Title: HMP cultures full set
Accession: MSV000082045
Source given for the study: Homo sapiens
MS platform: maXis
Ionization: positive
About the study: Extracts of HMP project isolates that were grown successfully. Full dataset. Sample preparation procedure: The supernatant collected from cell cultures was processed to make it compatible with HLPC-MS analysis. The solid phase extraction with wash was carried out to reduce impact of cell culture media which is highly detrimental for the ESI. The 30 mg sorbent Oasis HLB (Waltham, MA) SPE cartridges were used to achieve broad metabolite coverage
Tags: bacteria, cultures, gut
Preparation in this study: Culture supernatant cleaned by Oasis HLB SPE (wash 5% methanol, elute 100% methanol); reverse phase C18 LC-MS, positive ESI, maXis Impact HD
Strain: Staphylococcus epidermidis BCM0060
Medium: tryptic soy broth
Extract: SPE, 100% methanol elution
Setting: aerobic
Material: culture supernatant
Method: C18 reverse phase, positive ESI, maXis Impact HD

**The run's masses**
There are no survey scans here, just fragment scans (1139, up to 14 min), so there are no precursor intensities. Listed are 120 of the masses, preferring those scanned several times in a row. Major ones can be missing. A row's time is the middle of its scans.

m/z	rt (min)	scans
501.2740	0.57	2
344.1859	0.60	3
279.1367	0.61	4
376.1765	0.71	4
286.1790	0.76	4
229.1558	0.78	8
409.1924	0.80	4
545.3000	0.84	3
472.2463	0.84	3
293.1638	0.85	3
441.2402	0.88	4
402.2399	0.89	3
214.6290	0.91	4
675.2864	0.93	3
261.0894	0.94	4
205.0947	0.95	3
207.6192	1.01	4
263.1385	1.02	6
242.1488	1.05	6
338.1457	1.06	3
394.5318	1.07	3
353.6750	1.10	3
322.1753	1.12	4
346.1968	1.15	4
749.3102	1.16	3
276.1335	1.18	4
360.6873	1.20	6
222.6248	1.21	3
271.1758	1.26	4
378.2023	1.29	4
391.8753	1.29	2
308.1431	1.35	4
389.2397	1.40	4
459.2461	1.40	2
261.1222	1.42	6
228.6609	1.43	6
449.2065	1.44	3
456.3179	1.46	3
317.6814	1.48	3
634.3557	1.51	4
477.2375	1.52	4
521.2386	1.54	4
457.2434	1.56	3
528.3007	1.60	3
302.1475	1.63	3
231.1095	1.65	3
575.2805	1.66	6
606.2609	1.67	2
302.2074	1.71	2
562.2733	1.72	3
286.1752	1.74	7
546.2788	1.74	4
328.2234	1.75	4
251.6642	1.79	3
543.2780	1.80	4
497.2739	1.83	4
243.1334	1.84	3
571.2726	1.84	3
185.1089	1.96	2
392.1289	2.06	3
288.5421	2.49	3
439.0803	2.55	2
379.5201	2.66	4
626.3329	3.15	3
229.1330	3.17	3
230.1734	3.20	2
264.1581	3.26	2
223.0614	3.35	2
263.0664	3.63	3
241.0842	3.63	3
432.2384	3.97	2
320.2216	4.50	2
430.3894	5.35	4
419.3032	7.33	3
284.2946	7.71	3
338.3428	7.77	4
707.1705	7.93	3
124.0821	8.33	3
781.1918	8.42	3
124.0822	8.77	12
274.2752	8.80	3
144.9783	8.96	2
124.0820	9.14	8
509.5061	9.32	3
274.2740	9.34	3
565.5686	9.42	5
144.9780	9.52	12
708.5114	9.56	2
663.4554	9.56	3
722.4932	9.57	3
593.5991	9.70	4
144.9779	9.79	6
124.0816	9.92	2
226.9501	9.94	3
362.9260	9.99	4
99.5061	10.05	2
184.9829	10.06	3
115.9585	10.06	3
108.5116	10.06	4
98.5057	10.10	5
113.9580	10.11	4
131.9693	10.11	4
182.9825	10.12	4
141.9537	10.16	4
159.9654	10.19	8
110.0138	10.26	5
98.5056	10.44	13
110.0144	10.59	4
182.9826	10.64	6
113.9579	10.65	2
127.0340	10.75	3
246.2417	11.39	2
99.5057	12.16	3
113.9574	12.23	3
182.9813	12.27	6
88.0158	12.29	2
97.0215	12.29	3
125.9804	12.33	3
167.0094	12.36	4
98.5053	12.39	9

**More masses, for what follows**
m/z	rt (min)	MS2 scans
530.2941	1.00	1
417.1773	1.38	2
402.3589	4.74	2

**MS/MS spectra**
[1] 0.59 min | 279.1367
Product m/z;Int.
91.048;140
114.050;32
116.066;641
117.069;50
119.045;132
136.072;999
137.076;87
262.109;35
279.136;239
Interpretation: Likely tyrosyl-proline, NC(Cc1ccc(O)cc1)C(=O)N1CCCC1C(=O)O or a close isomer (C14H18N2O4, [M+H]+). (p = 0.87). Likely class: Carboxylic acids and derivatives.
Fragment ions: 279.136 = C14H19N2O4+ precursor | 119.045 = C3H7N2O3+ (loss of C11H12O)

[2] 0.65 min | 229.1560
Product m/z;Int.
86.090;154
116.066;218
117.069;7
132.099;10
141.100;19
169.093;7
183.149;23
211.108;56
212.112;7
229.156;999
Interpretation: C11H21N2O3+; most likely C11H20N2O3 as [M+H]+. No structure assigned.

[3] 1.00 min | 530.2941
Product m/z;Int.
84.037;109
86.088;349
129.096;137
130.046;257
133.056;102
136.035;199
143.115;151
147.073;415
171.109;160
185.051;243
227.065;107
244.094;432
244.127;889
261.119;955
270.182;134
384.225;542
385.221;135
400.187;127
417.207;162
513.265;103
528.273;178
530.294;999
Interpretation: Tentatively CCC(C)C(N)C(=O)NCC(=O)NC(C(=O)NC(CC(N)=O)C(=O)NC(CCC(N)=O)C(=O)O)C(C)C or a related isomer (C22H39N7O8, [M+H]+). (p = 0.51). Likely class: Polypeptides.
Ranked candidates for C22H39N7O8 [M+H]+: CCC(C)C(N)C(=O)NCC(=O)NC(C(=O)NC(CC(N)=O)C(=O)NC(CCC(N)=O)C(=O)O)C(C)C 0.17 | CC(C)CC(N)C(=O)NCC(=O)NC(C(=O)NC(CC(N)=O)C(=O)NC(CCC(N)=O)C(=O)O)C(C)C (in silico) 0.03 | not listed 0.80
Fragment ions: 530.294 = C22H40N7O8+ precursor | 513.265 = C22H37N6O8+ (loss of NH3) | 417.207 = C16H29N6O7+ (loss of C6H11NO) | 384.225 = C17H30N5O5+ (loss of C5H10N2O3) | 270.182 = C13H24N3O3+ | 261.119 = C9H17N4O5+ | 244.127 = C10H18N3O4+

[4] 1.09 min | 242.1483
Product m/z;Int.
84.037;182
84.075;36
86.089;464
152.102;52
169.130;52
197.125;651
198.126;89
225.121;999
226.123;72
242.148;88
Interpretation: C11H20N3O3+; most likely C11H19N3O3 as [M+H]+. No structure assigned. Some main peaks are unassigned, so the spectrum may be mixed.

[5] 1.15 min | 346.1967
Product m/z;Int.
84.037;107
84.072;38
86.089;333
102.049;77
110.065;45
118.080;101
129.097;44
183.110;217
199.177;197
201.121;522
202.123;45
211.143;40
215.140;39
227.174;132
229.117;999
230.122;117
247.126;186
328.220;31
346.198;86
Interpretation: C15H28N3O6+; most likely C15H27N3O6 as [M+H]+. No structure assigned.

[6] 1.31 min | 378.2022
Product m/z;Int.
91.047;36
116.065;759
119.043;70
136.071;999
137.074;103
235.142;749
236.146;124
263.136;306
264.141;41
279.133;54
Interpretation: C19H28N3O5+; most likely C19H27N3O5 as [M+H]+. No structure assigned. (p = 0.99). Likely class: Carboxylic acids and derivatives.
Ranked candidates for C19H27N3O5 [M+H]+: Tyr-Val-Pro, CC(C)C(NC(=O)C(N)Cc1ccc(O)cc1)C(=O)N1CCCC1C(=O)O 0.15 | Val-Tyr-Pro, CC(C)C(N)C(=O)NC(Cc1ccc(O)cc1)C(=O)N1CCCC1C(=O)O 0.07 | not listed 0.78
Fragment ions: 279.133 = C14H19N2O4+ (loss of C5H9NO) | 263.136 = C14H19N2O3+ (loss of C5H9NO2) | 235.142 = C13H19N2O2+ (loss of C6H9NO3) | 136.071 = C3H10N3O3+

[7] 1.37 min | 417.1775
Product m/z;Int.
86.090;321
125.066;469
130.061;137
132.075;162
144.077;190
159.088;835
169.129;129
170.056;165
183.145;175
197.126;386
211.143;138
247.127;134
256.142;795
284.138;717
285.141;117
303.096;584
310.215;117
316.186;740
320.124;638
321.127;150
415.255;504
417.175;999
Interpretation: Likely O=C(O)CC(NC(=O)C(Cc1c[nH]c2ccccc12)NC(=O)C1CCCN1)C(=O)O or a close isomer (C20H24N4O6, [M+H]+). (p = 0.77).
Fragment ions: 417.175 = C20H25N4O6+ precursor | 320.124 = C15H18N3O5+ (loss of C5H7NO) | 303.096 = C15H15N2O5+ (loss of C5H10N2O) | 284.138 = C16H18N3O2+ (loss of C4H7NO4) | 256.142 = C15H18N3O+ (loss of C5H7NO5) | 247.127 = C10H19N2O5+ (loss of C10H6N2O) | 211.143 = C11H19N2O2+ | 170.056 = C6H8N3O3+ | 144.077 = C5H10N3O2+ | 132.075 = C4H10N3O2+ | 130.061 = C4H8N3O2+

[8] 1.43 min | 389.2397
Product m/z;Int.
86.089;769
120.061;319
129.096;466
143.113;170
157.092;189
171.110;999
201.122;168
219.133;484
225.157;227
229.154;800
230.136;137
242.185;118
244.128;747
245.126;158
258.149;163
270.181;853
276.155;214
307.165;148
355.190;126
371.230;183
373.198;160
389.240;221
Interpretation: C17H33N4O6+; most likely C17H32N4O6 as [M+H]+. No structure assigned. A better scan would help confirm this. (p = 0.89).
Fragment ions: 389.240 = C17H33N4O6+ precursor | 371.230 = C17H31N4O5+ (loss of H2O) | 307.165 = C16H23N2O4+ | 276.155 = C11H22N3O5+ (loss of C6H11NO) | 270.181 = C13H24N3O3+ (loss of C4H9NO3) | 258.149 = C16H20NO2+ | 245.126 = C14H17N2O2+ | 244.128 = C10H18N3O4+ (loss of C7H15NO2) | 242.185 = C12H24N3O2+ (loss of C5H9NO4) | 229.154 = C11H21N2O3+ (loss of C6H12N2O3) | 219.133 = C9H19N2O4+ (loss of C8H14N2O2) | 201.122 = C9H17N2O3+ (loss of C8H16N2O3)

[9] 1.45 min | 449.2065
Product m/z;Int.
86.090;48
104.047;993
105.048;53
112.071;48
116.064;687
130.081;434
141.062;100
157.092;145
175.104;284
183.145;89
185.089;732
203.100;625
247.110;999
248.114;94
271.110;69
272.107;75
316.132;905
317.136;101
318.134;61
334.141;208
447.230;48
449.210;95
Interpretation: Tentatively CSCCC(NC(=O)C(NC(=O)C(N)C(C)O)C(C)O)C(=O)N1CCCC1C(=O)O or a related isomer (C18H32N4O7S, [M+H]+). (p = 0.58). Likely class: Carboxylic acids and derivatives.
Fragment ions: 449.210 = C18H33N4O7S+ precursor | 316.132 = C13H22N3O4S+ (loss of C5H11NO3) | 271.110 = C12H19N2O3S+ (loss of C6H14N2O4) | 247.110 = C10H19N2O3S+

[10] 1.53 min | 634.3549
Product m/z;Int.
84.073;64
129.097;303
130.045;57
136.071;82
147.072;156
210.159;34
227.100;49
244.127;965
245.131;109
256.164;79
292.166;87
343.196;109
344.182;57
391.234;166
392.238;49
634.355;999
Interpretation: C30H48N7O8+; most likely C30H47N7O8 as [M+H]+. No structure assigned. (p = 0.98). Likely class: Carboxylic acids and derivatives.
Ranked candidates for C30H47N7O8 [M+H]+: CC(C)C(NC(=O)C(CCCCN)NC(=O)C(N)Cc1ccc(O)cc1)C(=O)N1CCCC1C(=O)NC(CCC(N)=O)C(=O)O (in silico) 0.21 | CC(C)C(NC(=O)C(Cc1ccc(O)cc1)NC(=O)C(N)CCCCN)C(=O)N1CCCC1C(=O)NC(CCC(N)=O)C(=O)O (in silico) 0.04 | not listed 0.75
Fragment ions: 634.355 = C30H48N7O8+ precursor | 343.196 = C15H27N4O5+ | 292.166 = C15H22N3O3+ | 256.164 = C12H22N3O3+ | 136.071 = C3H10N3O3+

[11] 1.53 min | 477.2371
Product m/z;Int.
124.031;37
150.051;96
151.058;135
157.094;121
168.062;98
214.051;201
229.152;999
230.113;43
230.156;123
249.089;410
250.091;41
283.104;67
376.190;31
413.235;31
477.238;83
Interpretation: C20H37N4O7S+; most likely C20H36N4O7S as [M+H]+. No structure assigned. (p = 0.90). Likely class: Polypeptides.
Ranked candidates for C20H36N4O7S [M+H]+: CCC(C)C(NC(=O)C1CCCN1C(=O)C(CCS(C)=O)NC(=O)C(N)C(C)O)C(=O)O (in silico) 0.08 | CC(C)CC(NC(=O)C1CCCN1C(=O)C(CCS(C)=O)NC(=O)C(N)C(C)O)C(=O)O (in silico) 0.03 | not listed 0.89
Fragment ions: 477.238 = C20H37N4O7S+ precursor | 283.104 = C11H15N4O5+ | 230.113 = C9H16N3O4+ | 229.152 = C11H21N2O3+ | 214.051 = C12H8NO3+ | 168.062 = C3H10N3O5+ | 150.051 = C3H8N3O4+

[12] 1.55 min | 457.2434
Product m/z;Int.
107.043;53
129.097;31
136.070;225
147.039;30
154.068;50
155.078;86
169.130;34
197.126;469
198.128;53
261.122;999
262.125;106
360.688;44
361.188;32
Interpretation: Tentatively Mabetailiamide, CC(C)C1NC(=O)C2CCCN2C(=O)C(Cc2ccc(O)cc2)NC(=O)C2CCCN2C1=O or a related isomer (C24H32N4O5, [M+H]+). (p = 0.54). Likely class: Carboxylic acids and derivatives.
Fragment ions: 261.122 = C14H17N2O3+ (loss of C10H16N2O2)

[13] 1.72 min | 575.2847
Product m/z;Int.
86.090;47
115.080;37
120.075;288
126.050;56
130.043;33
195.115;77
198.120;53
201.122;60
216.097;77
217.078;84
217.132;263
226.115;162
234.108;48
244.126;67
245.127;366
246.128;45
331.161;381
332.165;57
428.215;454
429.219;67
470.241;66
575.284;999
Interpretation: Likely NC(=O)CCC(NC(=O)C1CCCN1C(=O)C1CCCN1C(=O)C(N)Cc1ccccc1)C(=O)NC(CO)C(=O)O or a close isomer (C27H38N6O8, [M+H]+). (p = 0.75). Likely class: Polypeptides.
Fragment ions: 575.284 = C27H39N6O8+ precursor | 470.241 = C24H32N5O5+ (loss of C3H7NO3) | 331.161 = C13H23N4O6+ | 244.126 = C8H16N6O3+• | 234.108 = C8H16N3O5+ | 217.132 = C13H17N2O+ | 216.097 = C8H14N3O4+ | 201.122 = C9H17N2O3+ | 195.115 = C15H15+

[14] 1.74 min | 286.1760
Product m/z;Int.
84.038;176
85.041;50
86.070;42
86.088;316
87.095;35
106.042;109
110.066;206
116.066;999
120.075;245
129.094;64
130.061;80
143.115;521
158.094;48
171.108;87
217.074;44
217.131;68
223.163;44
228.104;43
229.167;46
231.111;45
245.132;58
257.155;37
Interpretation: C13H24N3O4+; most likely C13H23N3O4 as [M+H]+. No structure assigned. Some main peaks are unassigned, so the spectrum may be mixed.

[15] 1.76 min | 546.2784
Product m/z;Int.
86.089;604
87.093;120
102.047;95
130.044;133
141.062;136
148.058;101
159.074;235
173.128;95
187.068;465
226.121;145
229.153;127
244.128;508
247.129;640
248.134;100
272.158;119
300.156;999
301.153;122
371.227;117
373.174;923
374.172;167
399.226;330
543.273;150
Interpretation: C23H40N5O10+; most likely C23H39N5O10 as [M+H]+. No structure assigned. A better scan would help confirm this. (p = 0.89).
Fragment ions: 373.174 = C20H25N2O5+ | 301.153 = C14H23NO6+• | 300.156 = C13H22N3O5+ | 272.158 = C12H22N3O4+ | 247.129 = C10H19N2O5+ | 244.128 = C10H18N3O4+ | 229.153 = C11H21N2O3+ | 187.068 = C5H9N5O3+• | 173.128 = C8H17N2O2+

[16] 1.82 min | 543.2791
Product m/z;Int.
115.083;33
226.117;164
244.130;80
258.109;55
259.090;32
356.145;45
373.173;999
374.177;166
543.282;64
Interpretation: C23H39N6O9+; most likely C23H38N6O9 as [M+H]+. No structure assigned. (p = 0.99).
Ranked candidates for C23H38N6O9 [M+H]+: CCC(C)C(NC(=O)CN)C(=O)N1CCCC1C(=O)NC(CCC(N)=O)C(=O)NC(CCC(=O)O)C(=O)O (in silico) 0.12 | CC(C)CC(NC(=O)CN)C(=O)N1CCCC1C(=O)NC(CCC(N)=O)C(=O)NC(CCC(=O)O)C(=O)O (in silico) 0.09 | not listed 0.79
Fragment ions: 543.282 = C23H39N6O9+ precursor | 356.145 = C15H22N3O7+ (loss of C8H17N3O2) | 258.109 = C10H16N3O5+

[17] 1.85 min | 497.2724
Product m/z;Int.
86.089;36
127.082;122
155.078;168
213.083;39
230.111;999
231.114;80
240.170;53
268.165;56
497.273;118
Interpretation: Tentatively CCC(C)C(NC(=O)C1CCCN1C(=O)CN)C(=O)N1CCCC1C(=O)NC(CC(N)=O)C(=O)O or a related isomer (C22H36N6O7, [M+H]+). (p = 0.52). Likely class: Polypeptides.
Fragment ions: 497.273 = C22H37N6O7+ precursor | 268.165 = C13H22N3O3+ | 240.170 = C12H22N3O2+

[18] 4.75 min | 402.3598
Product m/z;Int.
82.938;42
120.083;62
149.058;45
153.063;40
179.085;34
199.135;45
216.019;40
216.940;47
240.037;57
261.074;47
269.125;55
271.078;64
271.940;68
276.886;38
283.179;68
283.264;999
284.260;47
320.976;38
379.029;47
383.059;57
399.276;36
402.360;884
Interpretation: Tentatively 2-hexadecanoyloxyethyl-bis(2-hydroxyethyl)-methylazanium, CCCCCCCCCCCCCCCC(=O)OCC[N+](C)(CCO)CCO or a related isomer (C23H48NO4, [M]+). A better scan would help confirm this. (p = 0.64).
Fragment ions: 402.360 = C23H48NO4+ precursor | 283.264 = C18H35O2+ (loss of C5H13NO2)

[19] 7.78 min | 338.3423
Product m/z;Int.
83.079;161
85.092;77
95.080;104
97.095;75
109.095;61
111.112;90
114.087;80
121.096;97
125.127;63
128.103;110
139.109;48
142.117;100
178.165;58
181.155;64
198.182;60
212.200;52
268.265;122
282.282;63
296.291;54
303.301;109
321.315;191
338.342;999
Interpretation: Probably FA 22:1 amide, C22H43NO, as [M+H]+.

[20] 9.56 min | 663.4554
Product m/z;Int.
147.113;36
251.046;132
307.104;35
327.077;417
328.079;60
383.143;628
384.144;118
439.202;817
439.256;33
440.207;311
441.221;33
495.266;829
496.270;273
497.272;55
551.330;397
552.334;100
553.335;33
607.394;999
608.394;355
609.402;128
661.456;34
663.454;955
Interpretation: [M+H]+, C42H63O4P, CC(C)(C)c1ccc(OP(=O)(Oc2ccc(C(C)(C)C)cc2C(C)(C)C)Oc2ccc(C(C)(C)C)cc2C(C)(C)C)c(C(C)(C)C)c1, Tris(2,4-di-tert-butylphenyl)phosphate [level 2] Regioisomers cannot be ruled out by MS2. (Organic acids and derivatives / Organic phosphoric acids and derivatives).
Fragment ions: 663.454 = C42H64O4P+ precursor | 609.402 = C38H58O4P+ (loss of C4H6) | 608.394 = C38H57O4P+• | 551.330 = C34H48O4P+ (loss of C8H16) | 495.266 = C30H40O4P+ (loss of C12H24) | 439.202 = C26H32O4P+ | 327.077 = C18H16O4P+

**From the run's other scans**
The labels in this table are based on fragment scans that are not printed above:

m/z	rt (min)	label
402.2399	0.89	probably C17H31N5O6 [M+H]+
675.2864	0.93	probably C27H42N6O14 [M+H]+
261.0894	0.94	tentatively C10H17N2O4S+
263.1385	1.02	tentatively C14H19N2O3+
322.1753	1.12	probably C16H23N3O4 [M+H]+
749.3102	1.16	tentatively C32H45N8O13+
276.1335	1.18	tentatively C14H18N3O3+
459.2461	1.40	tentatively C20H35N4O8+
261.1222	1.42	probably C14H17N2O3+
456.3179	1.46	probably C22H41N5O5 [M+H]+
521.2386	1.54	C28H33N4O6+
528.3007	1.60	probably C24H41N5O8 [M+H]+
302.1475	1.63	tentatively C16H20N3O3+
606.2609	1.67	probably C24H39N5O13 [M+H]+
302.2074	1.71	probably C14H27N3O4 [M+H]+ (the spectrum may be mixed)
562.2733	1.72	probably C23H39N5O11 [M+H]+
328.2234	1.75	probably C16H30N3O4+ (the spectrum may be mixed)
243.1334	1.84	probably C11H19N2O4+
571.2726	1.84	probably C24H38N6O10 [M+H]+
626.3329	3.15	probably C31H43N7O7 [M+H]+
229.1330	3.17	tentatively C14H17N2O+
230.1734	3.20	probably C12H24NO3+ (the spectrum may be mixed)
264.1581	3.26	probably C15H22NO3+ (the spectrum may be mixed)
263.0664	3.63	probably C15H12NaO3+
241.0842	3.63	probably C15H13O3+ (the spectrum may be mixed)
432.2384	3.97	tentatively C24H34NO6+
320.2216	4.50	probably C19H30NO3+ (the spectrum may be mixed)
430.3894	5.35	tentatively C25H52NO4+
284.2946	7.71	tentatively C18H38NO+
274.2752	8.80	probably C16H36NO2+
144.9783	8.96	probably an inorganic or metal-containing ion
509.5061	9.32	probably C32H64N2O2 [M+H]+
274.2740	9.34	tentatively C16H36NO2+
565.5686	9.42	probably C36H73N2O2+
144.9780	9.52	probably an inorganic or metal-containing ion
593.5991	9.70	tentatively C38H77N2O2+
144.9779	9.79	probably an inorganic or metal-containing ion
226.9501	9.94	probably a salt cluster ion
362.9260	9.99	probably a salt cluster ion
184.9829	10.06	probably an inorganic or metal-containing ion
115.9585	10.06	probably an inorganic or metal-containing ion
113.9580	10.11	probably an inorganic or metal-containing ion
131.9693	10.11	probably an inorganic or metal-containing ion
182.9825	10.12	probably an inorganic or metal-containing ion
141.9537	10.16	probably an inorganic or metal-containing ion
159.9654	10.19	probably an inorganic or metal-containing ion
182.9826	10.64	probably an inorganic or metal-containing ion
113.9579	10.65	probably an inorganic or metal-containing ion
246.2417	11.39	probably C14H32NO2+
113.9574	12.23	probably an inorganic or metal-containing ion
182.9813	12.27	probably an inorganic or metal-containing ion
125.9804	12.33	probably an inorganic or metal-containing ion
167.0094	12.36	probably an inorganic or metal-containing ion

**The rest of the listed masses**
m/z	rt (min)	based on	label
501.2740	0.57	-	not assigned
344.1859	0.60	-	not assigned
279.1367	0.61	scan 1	likely tyrosyl-proline or an isomer, C14H18N2O4 [M+H]+
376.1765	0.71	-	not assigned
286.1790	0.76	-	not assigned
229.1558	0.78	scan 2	probably C11H20N2O3 [M+H]+
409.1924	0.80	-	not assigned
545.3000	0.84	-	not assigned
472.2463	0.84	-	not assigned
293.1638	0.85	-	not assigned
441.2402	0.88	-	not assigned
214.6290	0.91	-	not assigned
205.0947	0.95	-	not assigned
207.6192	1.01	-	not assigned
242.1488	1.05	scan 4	probably C11H19N3O3 [M+H]+ (the spectrum may be mixed)
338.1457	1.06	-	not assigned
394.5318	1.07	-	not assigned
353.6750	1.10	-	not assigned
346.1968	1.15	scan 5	probably C15H27N3O6 [M+H]+
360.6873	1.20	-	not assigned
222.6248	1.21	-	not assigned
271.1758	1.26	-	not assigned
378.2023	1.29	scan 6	probably C19H27N3O5 [M+H]+
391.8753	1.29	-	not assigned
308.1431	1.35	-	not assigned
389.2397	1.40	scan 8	probably C17H32N4O6 [M+H]+
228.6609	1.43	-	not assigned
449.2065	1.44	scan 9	tentatively CSCCC(NC(=O)C(NC(=O)C(N)C(C)O)C(C)O)C(=O)N1CCCC1C(=O)O or an isomer, C18H32N4O7S [M+H]+
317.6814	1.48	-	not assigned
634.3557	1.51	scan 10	probably C30H47N7O8 [M+H]+
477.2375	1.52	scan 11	probably C20H36N4O7S [M+H]+
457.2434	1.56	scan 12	tentatively Mabetailiamide or an isomer, C24H32N4O5 [M+H]+
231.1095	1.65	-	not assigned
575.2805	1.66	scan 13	likely NC(=O)CCC(NC(=O)C1CCCN1C(=O)C1CCCN1C(=O)C(N)Cc1ccccc1)C(=O)NC(CO)C(=O)O or an isomer, C27H38N6O8 [M+H]+
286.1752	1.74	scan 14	probably C13H23N3O4 [M+H]+ (the spectrum may be mixed)
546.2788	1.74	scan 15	probably C23H39N5O10 [M+H]+
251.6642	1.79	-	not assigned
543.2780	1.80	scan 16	probably C23H38N6O9 [M+H]+
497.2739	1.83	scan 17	tentatively CCC(C)C(NC(=O)C1CCCN1C(=O)CN)C(=O)N1CCCC1C(=O)NC(CC(N)=O)C(=O)O or an isomer, C22H36N6O7 [M+H]+
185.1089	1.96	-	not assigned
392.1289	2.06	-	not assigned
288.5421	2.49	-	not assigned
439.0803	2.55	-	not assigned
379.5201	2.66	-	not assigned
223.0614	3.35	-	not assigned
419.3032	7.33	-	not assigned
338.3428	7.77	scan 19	likely FA 22:1 amide, C22H43NO [M+H]+, usually a lab contaminant
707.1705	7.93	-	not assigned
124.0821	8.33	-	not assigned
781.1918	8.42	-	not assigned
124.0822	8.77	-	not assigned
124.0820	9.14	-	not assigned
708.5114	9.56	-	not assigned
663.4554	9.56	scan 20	putatively Tris(2,4-di-tert-butylphenyl)phosphate, C42H63O4P [M+H]+, usually a lab contaminant
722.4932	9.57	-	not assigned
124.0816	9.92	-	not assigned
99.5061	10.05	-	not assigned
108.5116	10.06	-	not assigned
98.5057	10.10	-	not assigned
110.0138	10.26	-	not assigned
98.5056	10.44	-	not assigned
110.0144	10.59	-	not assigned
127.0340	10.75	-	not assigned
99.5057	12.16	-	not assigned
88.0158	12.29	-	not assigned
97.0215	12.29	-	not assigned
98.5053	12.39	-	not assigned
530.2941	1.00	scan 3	tentatively CCC(C)C(N)C(=O)NCC(=O)NC(C(=O)NC(CC(N)=O)C(=O)NC(CCC(N)=O)C(=O)O)C(C)C or an isomer, C22H39N7O8 [M+H]+
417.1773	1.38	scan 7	likely O=C(O)CC(NC(=O)C(Cc1c[nH]c2ccccc12)NC(=O)C1CCCN1)C(=O)O or an isomer, C20H24N4O6 [M+H]+
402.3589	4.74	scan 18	tentatively 2-hexadecanoyloxyethyl-bis(2-hydroxyethyl)-methylazanium or an isomer, C23H48NO4 [M]+, usually a lab contaminant

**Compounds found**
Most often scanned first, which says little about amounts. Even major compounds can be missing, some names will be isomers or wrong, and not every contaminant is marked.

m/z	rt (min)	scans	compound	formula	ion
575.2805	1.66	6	likely NC(=O)CCC(NC(=O)C1CCCN1C(=O)C1CCCN1C(=O)C(N)Cc1ccccc1)C(=O)NC(CO)C(=O)O or an isomer	C27H38N6O8	[M+H]+
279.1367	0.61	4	likely tyrosyl-proline or an isomer	C14H18N2O4	[M+H]+
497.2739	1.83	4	tentatively CCC(C)C(NC(=O)C1CCCN1C(=O)CN)C(=O)N1CCCC1C(=O)NC(CC(N)=O)C(=O)O or an isomer	C22H36N6O7	[M+H]+
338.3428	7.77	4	likely FA 22:1 amide, usually a lab contaminant	C22H43NO	[M+H]+
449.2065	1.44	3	tentatively CSCCC(NC(=O)C(NC(=O)C(N)C(C)O)C(C)O)C(=O)N1CCCC1C(=O)O or an isomer	C18H32N4O7S	[M+H]+
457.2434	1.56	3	tentatively Mabetailiamide or an isomer	C24H32N4O5	[M+H]+
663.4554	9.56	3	putatively Tris(2,4-di-tert-butylphenyl)phosphate, usually a lab contaminant	C42H63O4P	[M+H]+
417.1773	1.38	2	likely O=C(O)CC(NC(=O)C(Cc1c[nH]c2ccccc12)NC(=O)C1CCCN1)C(=O)O or an isomer	C20H24N4O6	[M+H]+
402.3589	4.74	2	tentatively 2-hexadecanoyloxyethyl-bis(2-hydroxyethyl)-methylazanium or an isomer, usually a lab contaminant	C23H48NO4	[M]+
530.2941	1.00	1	tentatively CCC(C)C(N)C(=O)NCC(=O)NC(C(=O)NC(CC(N)=O)C(=O)NC(CCC(N)=O)C(=O)O)C(C)C or an isomer	C22H39N7O8	[M+H]+